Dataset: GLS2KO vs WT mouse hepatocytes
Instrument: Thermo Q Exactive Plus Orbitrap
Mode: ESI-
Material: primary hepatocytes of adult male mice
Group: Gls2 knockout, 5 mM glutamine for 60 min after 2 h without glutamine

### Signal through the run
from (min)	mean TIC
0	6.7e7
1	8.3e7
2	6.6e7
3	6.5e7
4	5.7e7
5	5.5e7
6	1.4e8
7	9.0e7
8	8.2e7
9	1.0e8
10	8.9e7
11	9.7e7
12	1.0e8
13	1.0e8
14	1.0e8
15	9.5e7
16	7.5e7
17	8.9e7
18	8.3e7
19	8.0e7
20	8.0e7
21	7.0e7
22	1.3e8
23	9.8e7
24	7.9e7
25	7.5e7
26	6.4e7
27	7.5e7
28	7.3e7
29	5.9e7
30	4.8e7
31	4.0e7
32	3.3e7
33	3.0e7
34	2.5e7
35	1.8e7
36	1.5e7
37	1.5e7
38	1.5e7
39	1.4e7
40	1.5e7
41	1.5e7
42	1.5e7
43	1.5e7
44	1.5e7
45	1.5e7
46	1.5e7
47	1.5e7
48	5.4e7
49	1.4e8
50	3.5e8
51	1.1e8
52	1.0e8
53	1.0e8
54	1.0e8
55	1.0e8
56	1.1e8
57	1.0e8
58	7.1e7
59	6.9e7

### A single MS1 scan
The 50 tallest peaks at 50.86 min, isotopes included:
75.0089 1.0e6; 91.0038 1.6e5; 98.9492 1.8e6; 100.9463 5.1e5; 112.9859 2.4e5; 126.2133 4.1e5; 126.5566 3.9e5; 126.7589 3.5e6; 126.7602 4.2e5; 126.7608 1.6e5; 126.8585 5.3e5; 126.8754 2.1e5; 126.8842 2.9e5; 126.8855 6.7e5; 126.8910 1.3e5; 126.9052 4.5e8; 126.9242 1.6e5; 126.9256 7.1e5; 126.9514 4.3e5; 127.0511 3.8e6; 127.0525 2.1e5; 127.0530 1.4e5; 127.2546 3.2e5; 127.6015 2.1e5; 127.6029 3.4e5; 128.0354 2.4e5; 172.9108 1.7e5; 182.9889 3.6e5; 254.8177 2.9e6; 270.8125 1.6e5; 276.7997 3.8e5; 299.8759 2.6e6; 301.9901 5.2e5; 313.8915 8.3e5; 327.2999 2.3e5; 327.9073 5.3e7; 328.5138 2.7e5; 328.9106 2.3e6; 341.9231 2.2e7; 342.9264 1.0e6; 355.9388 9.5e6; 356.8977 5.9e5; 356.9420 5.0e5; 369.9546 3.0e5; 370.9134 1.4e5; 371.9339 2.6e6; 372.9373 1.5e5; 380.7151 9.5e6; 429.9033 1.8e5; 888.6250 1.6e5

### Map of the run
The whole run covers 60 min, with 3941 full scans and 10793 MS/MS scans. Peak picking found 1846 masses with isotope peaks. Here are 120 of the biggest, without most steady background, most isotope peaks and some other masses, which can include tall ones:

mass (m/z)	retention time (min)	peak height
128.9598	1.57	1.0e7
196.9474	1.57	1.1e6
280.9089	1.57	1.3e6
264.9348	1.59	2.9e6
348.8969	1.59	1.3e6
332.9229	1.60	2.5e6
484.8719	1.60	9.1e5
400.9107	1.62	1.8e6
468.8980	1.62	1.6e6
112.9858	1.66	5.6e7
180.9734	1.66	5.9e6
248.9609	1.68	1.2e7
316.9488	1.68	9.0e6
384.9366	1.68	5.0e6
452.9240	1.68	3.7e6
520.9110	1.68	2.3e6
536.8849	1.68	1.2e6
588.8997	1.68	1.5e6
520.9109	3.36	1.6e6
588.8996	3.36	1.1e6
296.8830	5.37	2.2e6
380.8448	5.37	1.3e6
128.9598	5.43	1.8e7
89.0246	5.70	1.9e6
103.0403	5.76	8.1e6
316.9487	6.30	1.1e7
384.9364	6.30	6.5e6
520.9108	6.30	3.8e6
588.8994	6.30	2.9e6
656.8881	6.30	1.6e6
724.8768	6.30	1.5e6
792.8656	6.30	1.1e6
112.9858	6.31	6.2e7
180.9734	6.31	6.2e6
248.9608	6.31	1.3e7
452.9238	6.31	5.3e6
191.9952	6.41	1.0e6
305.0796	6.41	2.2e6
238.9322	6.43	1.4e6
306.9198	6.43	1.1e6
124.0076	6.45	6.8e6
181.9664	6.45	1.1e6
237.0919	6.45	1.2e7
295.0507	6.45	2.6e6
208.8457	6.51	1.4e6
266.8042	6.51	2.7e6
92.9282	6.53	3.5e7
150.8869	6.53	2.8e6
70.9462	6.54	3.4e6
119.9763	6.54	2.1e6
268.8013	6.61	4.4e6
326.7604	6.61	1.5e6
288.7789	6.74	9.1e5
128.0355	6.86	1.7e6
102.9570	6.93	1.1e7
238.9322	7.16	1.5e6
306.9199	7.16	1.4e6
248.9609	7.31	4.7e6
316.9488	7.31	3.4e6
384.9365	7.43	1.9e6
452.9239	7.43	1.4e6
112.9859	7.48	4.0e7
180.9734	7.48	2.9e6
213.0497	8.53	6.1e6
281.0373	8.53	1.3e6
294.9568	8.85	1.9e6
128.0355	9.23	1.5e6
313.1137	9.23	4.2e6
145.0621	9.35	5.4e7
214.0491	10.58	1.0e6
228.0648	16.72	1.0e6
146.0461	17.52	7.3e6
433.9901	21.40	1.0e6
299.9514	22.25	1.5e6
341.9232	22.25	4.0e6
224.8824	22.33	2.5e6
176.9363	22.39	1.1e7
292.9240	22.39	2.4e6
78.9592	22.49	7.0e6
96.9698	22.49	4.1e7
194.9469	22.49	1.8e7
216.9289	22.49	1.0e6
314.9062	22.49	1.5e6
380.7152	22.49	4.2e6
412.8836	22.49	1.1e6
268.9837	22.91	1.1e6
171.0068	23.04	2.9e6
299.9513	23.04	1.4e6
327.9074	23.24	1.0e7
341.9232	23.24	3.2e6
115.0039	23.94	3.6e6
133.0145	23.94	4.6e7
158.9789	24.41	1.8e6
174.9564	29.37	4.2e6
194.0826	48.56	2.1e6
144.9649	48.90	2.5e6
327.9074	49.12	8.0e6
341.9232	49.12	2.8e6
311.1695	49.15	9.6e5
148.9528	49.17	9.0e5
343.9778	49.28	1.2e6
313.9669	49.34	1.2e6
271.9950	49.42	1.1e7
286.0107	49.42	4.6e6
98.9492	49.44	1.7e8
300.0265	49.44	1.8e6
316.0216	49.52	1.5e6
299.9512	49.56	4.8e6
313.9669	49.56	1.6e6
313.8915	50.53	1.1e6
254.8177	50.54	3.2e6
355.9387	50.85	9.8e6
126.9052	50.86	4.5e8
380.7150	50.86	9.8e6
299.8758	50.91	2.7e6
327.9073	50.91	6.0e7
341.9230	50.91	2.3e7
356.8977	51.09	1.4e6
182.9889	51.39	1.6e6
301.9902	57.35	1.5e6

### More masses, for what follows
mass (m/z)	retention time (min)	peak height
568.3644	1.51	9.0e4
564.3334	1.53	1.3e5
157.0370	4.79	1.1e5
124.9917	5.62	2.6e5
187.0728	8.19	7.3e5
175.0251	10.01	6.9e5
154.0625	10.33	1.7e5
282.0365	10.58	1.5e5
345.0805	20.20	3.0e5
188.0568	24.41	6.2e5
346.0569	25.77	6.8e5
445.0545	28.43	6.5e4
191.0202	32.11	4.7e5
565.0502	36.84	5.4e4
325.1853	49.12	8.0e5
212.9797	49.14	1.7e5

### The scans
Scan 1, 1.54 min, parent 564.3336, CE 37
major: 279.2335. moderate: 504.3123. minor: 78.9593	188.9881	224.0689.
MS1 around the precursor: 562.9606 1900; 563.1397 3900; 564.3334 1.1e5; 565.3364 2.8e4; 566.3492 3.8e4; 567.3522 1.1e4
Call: LPC 18:2, C26H50NO7P, [M+HCOO]-; lysophosphatidylcholine by its class-specific fragments.
Fragment ions:
- 504.3123: C25H47NO7P- (C2H4O2 lost)
- 279.2335: C18H31O2-
- 224.0689: C7H15NO5P-
- 78.9593: O3P-

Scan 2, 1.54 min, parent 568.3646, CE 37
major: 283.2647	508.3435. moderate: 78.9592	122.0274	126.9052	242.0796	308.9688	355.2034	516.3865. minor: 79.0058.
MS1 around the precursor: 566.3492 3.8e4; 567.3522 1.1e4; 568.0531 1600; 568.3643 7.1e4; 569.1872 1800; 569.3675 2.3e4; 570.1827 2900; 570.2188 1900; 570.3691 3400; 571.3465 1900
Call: Lipid: LPC 18:0 (C26H54NO7P, [M+HCOO]-).
Fragment ions:
- 508.3435: C25H51NO7P- (C2H4O2 lost)
- 283.2647: C18H35O2-
- 242.0796: C7H17NO6P-
- 78.9592: O3P-

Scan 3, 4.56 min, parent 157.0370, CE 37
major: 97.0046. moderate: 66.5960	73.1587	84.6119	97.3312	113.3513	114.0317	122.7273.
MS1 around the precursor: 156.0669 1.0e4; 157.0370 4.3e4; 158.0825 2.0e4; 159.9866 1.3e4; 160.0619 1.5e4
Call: Allantoin, NC(=O)NC1N=C(O)N=C1O; C4H6N4O3, [M-H]-. No standard was run.
Fragment ions:
- 114.0317: C3H4N3O2- (HNCO lost)
- 97.0046: C3HN2O2- (CH4N2O lost)
Structure candidates for C4H6N4O3 [M-H]-, most likely first:
- Allantoin, NC(=O)NC1N=C(O)N=C1O 95%
- none of these 5%

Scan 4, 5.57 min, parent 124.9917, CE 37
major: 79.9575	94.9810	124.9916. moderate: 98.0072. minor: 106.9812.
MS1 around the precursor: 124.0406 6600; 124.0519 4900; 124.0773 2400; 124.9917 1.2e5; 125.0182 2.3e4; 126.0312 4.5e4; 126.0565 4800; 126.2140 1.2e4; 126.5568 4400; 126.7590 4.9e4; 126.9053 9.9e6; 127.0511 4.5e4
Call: [M-H]- of C2H6O4S, probably Isethionic acid, O=S(=O)(O)CCO.
Fragment ions:
- 124.9916: precursor
- 106.9812: C2H3O3S- (H2O lost)
- 94.9810: CH3O3S- (CH2O lost)
Structure candidates for C2H6O4S [M-H]-, most likely first:
- Isethionic acid, O=S(=O)(O)CCO 87%
- none of these 13%

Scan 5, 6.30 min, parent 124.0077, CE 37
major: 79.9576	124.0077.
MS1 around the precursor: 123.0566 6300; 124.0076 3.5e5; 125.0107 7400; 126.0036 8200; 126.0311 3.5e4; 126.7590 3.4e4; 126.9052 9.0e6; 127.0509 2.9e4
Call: Taurine, NCCS(=O)(=O)O; C2H7NO3S, [M-H]-. No standard was run.
Structure candidates for C2H7NO3S [M-H]-, most likely first:
- Taurine, NCCS(=O)(=O)O 97%
- none of these 3%

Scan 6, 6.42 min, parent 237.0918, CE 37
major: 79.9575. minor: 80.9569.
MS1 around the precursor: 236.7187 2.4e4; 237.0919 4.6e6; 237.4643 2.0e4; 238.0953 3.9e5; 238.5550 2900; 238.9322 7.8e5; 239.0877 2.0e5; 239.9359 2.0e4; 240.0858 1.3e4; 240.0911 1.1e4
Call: 4-(2-Hydroxyethyl)-1-piperazineethanesulfonic acid, O=S(=O)(O)CCN1CCN(CCO)CC1; C8H18N2O4S, [M-H]-. No standard was run. Likely class: Diazinanes.
Structure candidates for C8H18N2O4S [M-H]-, most likely first:
- 4-(2-Hydroxyethyl)-1-piperazineethanesulfonic acid, O=S(=O)(O)CCN1CCN(CCO)CC1 94%
- none of these 6%

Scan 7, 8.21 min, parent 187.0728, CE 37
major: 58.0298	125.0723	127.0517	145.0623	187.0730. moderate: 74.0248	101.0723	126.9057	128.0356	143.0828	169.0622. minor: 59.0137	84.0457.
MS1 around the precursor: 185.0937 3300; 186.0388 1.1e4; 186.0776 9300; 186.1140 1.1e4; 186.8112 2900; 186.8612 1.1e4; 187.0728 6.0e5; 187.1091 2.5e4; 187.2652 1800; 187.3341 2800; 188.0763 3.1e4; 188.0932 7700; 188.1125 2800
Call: Aceglutamide, C7H12N2O4, [M-H]-, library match (level 2). SMILES CC(=O)NC(CCC(N)=O)C(=O)O.
Fragment ions:
- 187.0730: precursor
- 169.0622: C7H9N2O3- (H2O lost)
- 145.0623: C5H9N2O3- (C2H2O lost)
- 143.0828: C6H11N2O2- (CO2 lost)
- 128.0356: C5H6NO3- (C2H5NO lost)
- 127.0517: C5H7N2O2- (C2H4O2 lost)
- 125.0723: C6H9N2O- (CH2O3 lost)
- 101.0723: C4H9N2O- (C3H2O3 lost)
- 84.0457: C4H6NO- (C3H5NO3 lost)
- 58.0298: C2H4NO- (C5H7NO3 lost)

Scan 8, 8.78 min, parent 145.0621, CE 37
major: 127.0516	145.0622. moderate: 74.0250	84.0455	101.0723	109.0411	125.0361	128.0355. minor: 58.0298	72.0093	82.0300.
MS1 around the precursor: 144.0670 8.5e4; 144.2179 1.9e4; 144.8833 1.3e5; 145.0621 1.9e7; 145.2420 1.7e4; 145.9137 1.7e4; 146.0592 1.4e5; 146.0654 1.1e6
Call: Neutral formula C5H10N2O3 ([M-H]-); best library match Glutamine, SMILES N=C(O)CCC(N)C(=O)O. Alternative with the same formula: Ala-gly (CC(N)C(=O)NCC(=O)O).
Fragment ions:
- 145.0622: precursor
- 128.0355: C5H6NO3- (NH3 lost)
- 127.0516: C5H7N2O2- (H2O lost)
- 109.0411: C5H5N2O- (2 H2O lost)
- 101.0723: C4H9N2O- (CO2 lost)
- 84.0455: C4H6NO- (CH3NO2 lost)
- 74.0250: C2H4NO2- (C3H5NO lost)
- 72.0093: C2H2NO2- (C3H7NO lost)
- 58.0298: C2H4NO- (C3H5NO2 lost)

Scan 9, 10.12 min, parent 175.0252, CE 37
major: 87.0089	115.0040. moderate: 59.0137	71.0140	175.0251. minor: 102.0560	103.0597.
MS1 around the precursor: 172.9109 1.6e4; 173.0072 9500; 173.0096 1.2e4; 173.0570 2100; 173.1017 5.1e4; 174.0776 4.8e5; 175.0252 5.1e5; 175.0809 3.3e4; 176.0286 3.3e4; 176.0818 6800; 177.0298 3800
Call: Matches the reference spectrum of Ascorbic acid. Formula C6H8O6, ion [M-H]-, structure O=C1OC(C(O)CO)C(O)=C1O. Ambiguous: OCC(O)c1oc(O)c(O)c1O fits too.
Fragment ions:
- 175.0251: precursor
- 115.0040: C4H3O4- (C2H4O2 lost)
- 87.0089: C3H3O3- (C3H4O3 lost)
- 71.0140: C3H3O2- (C3H4O4 lost)
- 59.0137: C2H3O2- (C4H4O4 lost)

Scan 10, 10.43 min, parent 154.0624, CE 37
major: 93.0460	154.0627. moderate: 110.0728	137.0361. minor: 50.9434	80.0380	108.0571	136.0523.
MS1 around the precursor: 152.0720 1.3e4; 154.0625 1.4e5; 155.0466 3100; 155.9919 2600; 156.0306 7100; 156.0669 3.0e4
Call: Neutral formula C6H9N3O2 ([M-H]-); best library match histidine, SMILES NC(Cc1cnc[nH]1)C(=O)O.
Fragment ions:
- 154.0627: precursor
- 137.0361: C6H5N2O2- (NH3 lost)
- 136.0523: C6H6N3O- (H2O lost)
- 110.0728: C5H8N3- (CO2 lost)
- 108.0571: C5H6N3- (CH2O2 lost)
- 93.0460: C5H5N2- (CH3NO2 lost)

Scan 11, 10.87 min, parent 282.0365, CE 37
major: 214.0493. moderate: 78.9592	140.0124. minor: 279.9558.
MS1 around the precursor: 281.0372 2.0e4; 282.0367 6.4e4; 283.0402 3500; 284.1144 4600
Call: [M-H+HCOONa]- of C5H14NO6P, probably glycerol-3-phosphoethanolamine, NCCOP(=O)(O)OCC(O)CO. This ion alone may not settle the call.
Fragment ions:
- 214.0493: C5H13NO6P- (CHNaO2 lost)
- 140.0124: C2H7NO4P- phosphoethanolamine
- 78.9592: O3P- metaphosphate

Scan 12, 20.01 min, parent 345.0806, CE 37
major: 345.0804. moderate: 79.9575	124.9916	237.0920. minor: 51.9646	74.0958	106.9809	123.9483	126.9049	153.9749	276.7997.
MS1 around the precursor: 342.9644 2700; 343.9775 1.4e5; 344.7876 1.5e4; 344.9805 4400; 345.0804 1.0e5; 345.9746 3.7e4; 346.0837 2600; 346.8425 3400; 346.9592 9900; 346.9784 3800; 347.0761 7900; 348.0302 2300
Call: [M-H]- of C10H22N2O7S2; a weak lead is O=S(=O)(O)CCOS(=O)(=O)CCN1CCN(CCO)CC1 or something close to it.
Fragment ions:
- 345.0804: precursor
- 237.0920: C8H17N2O4S- (C2H4O3S lost)
- 124.9916: C2H5O4S-
- 106.9809: C2H3O3S-
Structure candidates for C10H22N2O7S2 [M-H]-, most likely first:
- O=S(=O)(O)CCOS(=O)(=O)CCN1CCN(CCO)CC1 40%
- none of these 60%

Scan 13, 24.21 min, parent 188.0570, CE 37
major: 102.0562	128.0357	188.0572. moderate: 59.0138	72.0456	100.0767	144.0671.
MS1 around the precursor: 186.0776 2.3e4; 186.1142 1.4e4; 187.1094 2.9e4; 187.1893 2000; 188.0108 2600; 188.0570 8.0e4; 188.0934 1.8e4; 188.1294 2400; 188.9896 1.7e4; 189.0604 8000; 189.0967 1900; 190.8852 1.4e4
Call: [M-H]- of N-acetyl-dl-glutamic acid (C7H11NO5); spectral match. CC(=O)NC(CCC(=O)O)C(=O)O.
Fragment ions:
- 188.0572: precursor
- 144.0671: C6H10NO3- (CO2 lost)
- 128.0357: C5H6NO3- (piece *CC(NC(C)=O)C(=O)O)
- 102.0562: C4H8NO2- (C3H2O3 lost)
- 100.0767: C5H10NO- (C2O4 lost)
- 59.0138: C2H3O2- acetate or sugar cross-ring ion

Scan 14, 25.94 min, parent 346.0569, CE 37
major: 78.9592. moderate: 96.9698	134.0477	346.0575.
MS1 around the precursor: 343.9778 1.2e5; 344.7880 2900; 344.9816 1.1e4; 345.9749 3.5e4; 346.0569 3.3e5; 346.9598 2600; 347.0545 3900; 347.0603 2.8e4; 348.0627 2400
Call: Neutral formula C10H14N5O7P ([M-H]-); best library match adenosine 5'-monophosphate, SMILES Nc1ncnc2c1ncn2C1OC(COP(=O)(O)O)C(O)C1O. The isomer 3'-AMP (Nc1ncnc2c1ncn2C1OC(CO)C(OP(=O)(O)O)C1O) fits about as well.
Fragment ions:
- 346.0575: precursor
- 134.0477: C5H4N5-
- 96.9698: H2O4P-
- 78.9592: O3P-

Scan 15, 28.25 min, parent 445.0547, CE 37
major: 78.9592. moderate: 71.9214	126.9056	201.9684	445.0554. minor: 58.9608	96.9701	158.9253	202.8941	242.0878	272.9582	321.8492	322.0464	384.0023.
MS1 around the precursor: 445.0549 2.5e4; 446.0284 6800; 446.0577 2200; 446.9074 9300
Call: Level 3: C11H20N4O11P2 | [M-H]- | Cdp-ethanolamine or isomer | NCCOP(=O)(O)OP(=O)(O)OCC1OC(n2ccc(N)nc2=O)C(O)C1O.
Fragment ions:
- 445.0554: precursor
- 272.9582: C5H7O9P2- (C6H12N4O2 lost)
- 201.9684: C2H6NO6P2-
- 96.9701: H2O4P-
- 78.9592: O3P-

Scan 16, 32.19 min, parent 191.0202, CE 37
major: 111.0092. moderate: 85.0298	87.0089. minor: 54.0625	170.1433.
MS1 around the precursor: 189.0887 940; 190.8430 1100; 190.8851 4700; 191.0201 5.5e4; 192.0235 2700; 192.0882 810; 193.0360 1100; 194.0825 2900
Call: Likely Citric acid, O=C(O)CC(O)(CC(=O)O)C(=O)O or a close isomer (C6H8O7, [M-H]-). Likely class: Carboxylic acids and derivatives.
Fragment ions:
- 111.0092: C5H3O3- (CH4O4 lost)
- 87.0089: C3H3O3- (C3H4O4 lost)
- 85.0298: C4H5O2- (C2H2O5 lost)
Structure candidates for C6H8O7 [M-H]-, most likely first:
- Citric acid, O=C(O)CC(O)(CC(=O)O)C(=O)O 49%
- 2-(dioxiran-3-ylmethyl)-2-hydroxybutanedioic acid, O=C(O)CC(O)(CC1OO1)C(=O)O 8%
- Glucaro-1,4-lactone, O=C1OC(C(O)C(=O)O)C(O)C1O 4%
- none of these 39%

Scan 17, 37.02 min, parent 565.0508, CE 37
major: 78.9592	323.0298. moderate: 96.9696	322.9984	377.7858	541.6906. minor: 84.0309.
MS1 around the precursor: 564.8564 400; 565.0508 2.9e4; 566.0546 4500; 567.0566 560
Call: Likely Uridine diphosphate glucose, O=c1nc(O)ccn1C1OC(COP(=O)(O)OP(=O)(O)OC2OC(CO)C(O)C(O)C2O)C(O)C1O or a close isomer (C15H24N2O17P2, [M-H]-). Likely class: Pyrimidine nucleotides.
Fragment ions:
- 323.0298: C9H12N2O9P-
- 96.9696: H2O4P-
- 78.9592: O3P-

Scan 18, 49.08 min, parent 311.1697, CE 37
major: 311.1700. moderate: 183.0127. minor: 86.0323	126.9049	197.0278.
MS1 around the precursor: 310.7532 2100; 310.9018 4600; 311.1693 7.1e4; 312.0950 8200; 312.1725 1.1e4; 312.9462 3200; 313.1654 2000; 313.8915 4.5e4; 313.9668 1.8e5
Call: Likely C11-LAS, CCCCCCC(CCCC)c1ccc(S(=O)(=O)O)cc1 or a close isomer (C17H28O3S, [M-H]-). Likely class: Benzene and substituted derivatives.
Fragment ions:
- 311.1700: precursor
- 197.0278: C9H9O3S- (C8H18 lost)
- 183.0127: C8H7O3S- (C9H20 lost)

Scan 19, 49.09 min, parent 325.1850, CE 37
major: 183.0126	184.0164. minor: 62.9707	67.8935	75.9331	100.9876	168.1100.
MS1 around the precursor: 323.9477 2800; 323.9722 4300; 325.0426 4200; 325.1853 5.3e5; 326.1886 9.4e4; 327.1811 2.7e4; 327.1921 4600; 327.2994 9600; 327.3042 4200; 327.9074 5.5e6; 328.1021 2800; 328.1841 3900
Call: [M-H]- of C18H30O3S; a weak lead is Dodecylbenzenesulfonic acid, CCCCCCCCCCCCc1ccc(S(=O)(=O)O)cc1 or something close to it. Likely class: Benzene and substituted derivatives.
Fragment ions:
- 183.0126: C8H7O3S- (C10H22 lost)

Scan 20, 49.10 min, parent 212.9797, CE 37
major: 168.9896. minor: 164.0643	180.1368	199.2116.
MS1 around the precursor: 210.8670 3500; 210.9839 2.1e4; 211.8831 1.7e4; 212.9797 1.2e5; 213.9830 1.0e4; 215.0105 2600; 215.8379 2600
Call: PFBA, O=C(O)C(F)(F)C(F)(F)C(F)(F)F; C4HF7O2, [M-H]-. No standard was run. Likely class: Alkyl halides.
Fragment ions:
- 168.9896: C3F7- (CO2 lost)
Structure candidates for C4HF7O2 [M-H]-, most likely first:
- PFBA, O=C(O)C(F)(F)C(F)(F)C(F)(F)F 90%
- 2,3,3,3-tetrafluoro-2-(trifluoromethyl)propanoic acid, O=C(O)C(F)(C(F)(F)F)C(F)(F)F 4%
- none of these 6%

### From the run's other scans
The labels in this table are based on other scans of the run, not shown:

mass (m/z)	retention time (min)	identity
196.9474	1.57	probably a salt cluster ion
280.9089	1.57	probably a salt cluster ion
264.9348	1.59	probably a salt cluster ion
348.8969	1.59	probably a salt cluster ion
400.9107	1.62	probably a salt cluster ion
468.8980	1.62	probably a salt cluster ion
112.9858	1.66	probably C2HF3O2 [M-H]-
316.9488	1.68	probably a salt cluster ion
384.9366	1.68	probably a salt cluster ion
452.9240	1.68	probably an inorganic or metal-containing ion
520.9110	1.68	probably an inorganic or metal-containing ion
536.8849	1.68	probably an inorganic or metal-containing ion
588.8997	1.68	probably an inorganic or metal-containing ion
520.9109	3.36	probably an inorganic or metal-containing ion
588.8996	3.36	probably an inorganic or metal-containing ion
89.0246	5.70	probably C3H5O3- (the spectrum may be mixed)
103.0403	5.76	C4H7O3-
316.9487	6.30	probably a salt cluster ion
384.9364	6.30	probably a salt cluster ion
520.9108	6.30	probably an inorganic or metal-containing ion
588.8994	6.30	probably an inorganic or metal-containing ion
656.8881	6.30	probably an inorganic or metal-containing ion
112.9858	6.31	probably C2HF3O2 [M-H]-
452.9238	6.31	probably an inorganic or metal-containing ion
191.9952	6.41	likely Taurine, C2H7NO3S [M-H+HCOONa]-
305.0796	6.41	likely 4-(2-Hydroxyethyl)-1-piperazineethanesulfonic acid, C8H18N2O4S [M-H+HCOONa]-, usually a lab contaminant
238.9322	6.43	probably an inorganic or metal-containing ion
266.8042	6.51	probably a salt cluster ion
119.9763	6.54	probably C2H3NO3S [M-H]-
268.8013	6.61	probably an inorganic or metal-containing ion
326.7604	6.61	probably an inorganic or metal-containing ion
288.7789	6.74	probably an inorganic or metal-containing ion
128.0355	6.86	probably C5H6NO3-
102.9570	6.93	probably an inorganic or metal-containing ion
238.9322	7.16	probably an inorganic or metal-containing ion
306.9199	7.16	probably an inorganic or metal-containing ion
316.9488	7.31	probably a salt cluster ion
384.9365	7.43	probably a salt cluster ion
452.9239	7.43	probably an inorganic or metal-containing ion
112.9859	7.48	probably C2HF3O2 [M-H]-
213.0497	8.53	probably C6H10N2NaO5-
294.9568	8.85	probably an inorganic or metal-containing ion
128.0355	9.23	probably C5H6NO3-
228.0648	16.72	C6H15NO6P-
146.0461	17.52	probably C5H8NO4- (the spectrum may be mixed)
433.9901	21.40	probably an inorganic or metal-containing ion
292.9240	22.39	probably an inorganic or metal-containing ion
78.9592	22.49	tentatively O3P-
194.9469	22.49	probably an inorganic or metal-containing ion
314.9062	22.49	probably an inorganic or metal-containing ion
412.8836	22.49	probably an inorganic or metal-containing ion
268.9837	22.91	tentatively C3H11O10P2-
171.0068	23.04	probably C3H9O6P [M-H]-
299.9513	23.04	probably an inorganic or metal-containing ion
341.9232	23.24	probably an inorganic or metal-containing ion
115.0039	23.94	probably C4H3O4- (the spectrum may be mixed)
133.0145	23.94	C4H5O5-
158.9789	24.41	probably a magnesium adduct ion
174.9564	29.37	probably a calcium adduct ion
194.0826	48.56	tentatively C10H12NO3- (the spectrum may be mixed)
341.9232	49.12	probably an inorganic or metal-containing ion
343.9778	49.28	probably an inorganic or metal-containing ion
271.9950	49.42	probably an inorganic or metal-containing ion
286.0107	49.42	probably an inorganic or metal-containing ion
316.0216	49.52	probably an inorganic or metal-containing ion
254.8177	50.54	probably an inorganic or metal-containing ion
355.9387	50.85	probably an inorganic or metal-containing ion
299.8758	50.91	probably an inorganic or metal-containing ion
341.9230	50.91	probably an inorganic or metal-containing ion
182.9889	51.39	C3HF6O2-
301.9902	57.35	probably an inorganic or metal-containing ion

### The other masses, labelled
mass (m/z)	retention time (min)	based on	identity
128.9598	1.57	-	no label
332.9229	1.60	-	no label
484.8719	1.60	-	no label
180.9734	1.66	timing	probably [M-H+HCOONa]- of the molecule that gives 112.9858 (C2HF3O2)
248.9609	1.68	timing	probably [2M+Na-2H]- of the molecule that gives 112.9858 (C2HF3O2)
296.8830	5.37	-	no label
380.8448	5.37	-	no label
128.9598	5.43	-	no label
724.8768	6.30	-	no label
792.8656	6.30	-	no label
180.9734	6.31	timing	probably [M-H+HCOONa]- of the molecule that gives 112.9858 (C2HF3O2)
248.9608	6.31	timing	probably [2M+Na-2H]- of the molecule that gives 112.9858 (C2HF3O2)
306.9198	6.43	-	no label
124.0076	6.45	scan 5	Taurine, C2H7NO3S [M-H]-
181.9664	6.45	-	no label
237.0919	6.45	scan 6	4-(2-Hydroxyethyl)-1-piperazineethanesulfonic acid, C8H18N2O4S [M-H]-, usually a lab contaminant
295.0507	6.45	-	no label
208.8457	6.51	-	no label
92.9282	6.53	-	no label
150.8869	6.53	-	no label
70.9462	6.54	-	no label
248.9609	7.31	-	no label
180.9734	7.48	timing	probably [M-H+HCOONa]- of the molecule that gives 112.9859 (C2HF3O2)
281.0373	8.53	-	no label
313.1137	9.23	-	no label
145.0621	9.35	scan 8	putatively Glutamine or an isomer, C5H10N2O3 [M-H]-
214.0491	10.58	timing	probably [M-H]- of the molecule that gives 282.0365 (likely glycerol-3-phosphoethanolamine)
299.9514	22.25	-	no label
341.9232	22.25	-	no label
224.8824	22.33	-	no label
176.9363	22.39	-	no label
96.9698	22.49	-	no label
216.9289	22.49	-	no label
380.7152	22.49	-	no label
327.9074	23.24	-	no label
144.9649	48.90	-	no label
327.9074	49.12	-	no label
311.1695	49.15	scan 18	likely C11-LAS or an isomer, C17H28O3S [M-H]-, usually a lab contaminant
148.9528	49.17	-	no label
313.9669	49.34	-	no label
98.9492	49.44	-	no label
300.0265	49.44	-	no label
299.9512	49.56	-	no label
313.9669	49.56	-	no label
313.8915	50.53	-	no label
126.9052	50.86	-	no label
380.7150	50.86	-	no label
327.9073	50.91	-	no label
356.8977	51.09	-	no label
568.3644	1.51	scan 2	LPC 18:0, C26H54NO7P [M+HCOO]-
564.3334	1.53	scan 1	LPC 18:2, C26H50NO7P [M+HCOO]-
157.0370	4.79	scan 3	Allantoin, C4H6N4O3 [M-H]-
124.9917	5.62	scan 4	likely Isethionic acid, C2H6O4S [M-H]-
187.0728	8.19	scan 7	putatively Aceglutamide, C7H12N2O4 [M-H]-
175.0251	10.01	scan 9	putatively Ascorbic acid or an isomer, C6H8O6 [M-H]-
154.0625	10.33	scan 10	putatively histidine, C6H9N3O2 [M-H]-
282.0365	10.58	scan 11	likely glycerol-3-phosphoethanolamine, C5H14NO6P [M-H+HCOONa]-
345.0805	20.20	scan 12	tentatively O=S(=O)(O)CCOS(=O)(=O)CCN1CCN(CCO)CC1 or an isomer, C10H22N2O7S2 [M-H]-, usually a lab contaminant
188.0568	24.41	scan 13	putatively N-acetyl-dl-glutamic acid, C7H11NO5 [M-H]-
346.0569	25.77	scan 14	putatively adenosine 5'-monophosphate or an isomer, C10H14N5O7P [M-H]-
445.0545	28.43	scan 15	tentatively Cdp-ethanolamine or an isomer, C11H20N4O11P2 [M-H]-
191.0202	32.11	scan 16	likely Citric acid or an isomer, C6H8O7 [M-H]-
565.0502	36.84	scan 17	likely Uridine diphosphate glucose or an isomer, C15H24N2O17P2 [M-H]-
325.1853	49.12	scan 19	tentatively Dodecylbenzenesulfonic acid or an isomer, C18H30O3S [M-H]-, usually a lab contaminant
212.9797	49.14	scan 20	PFBA, C4HF7O2 [M-H]-, usually a lab contaminant

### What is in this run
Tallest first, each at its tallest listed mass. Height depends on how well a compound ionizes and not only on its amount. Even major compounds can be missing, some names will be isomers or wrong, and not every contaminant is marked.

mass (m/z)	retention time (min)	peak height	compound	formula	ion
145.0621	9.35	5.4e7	putatively Glutamine or an isomer	C5H10N2O3	[M-H]-
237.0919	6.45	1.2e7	4-(2-Hydroxyethyl)-1-piperazineethanesulfonic acid, usually a lab contaminant	C8H18N2O4S	[M-H]-
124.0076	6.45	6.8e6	Taurine	C2H7NO3S	[M-H]-
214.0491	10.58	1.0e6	likely glycerol-3-phosphoethanolamine	C5H14NO6P	probably [M-H]-
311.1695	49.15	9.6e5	likely C11-LAS or an isomer, usually a lab contaminant	C17H28O3S	[M-H]-
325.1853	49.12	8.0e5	tentatively Dodecylbenzenesulfonic acid or an isomer, usually a lab contaminant	C18H30O3S	[M-H]-
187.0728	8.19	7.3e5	putatively Aceglutamide	C7H12N2O4	[M-H]-
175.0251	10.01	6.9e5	putatively Ascorbic acid or an isomer	C6H8O6	[M-H]-
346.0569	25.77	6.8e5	putatively adenosine 5'-monophosphate or an isomer	C10H14N5O7P	[M-H]-
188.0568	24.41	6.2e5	putatively N-acetyl-dl-glutamic acid	C7H11NO5	[M-H]-
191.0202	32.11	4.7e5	likely Citric acid or an isomer	C6H8O7	[M-H]-
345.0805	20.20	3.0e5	tentatively O=S(=O)(O)CCOS(=O)(=O)CCN1CCN(CCO)CC1 or an isomer, usually a lab contaminant	C10H22N2O7S2	[M-H]-
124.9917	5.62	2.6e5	likely Isethionic acid	C2H6O4S	[M-H]-
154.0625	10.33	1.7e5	putatively histidine	C6H9N3O2	[M-H]-
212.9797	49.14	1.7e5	PFBA, usually a lab contaminant	C4HF7O2	[M-H]-
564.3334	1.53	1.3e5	LPC 18:2	C26H50NO7P	[M+HCOO]-
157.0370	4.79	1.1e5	Allantoin	C4H6N4O3	[M-H]-
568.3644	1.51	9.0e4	LPC 18:0	C26H54NO7P	[M+HCOO]-
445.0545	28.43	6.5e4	tentatively Cdp-ethanolamine or an isomer	C11H20N4O11P2	[M-H]-
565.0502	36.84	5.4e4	likely Uridine diphosphate glucose or an isomer	C15H24N2O17P2	[M-H]-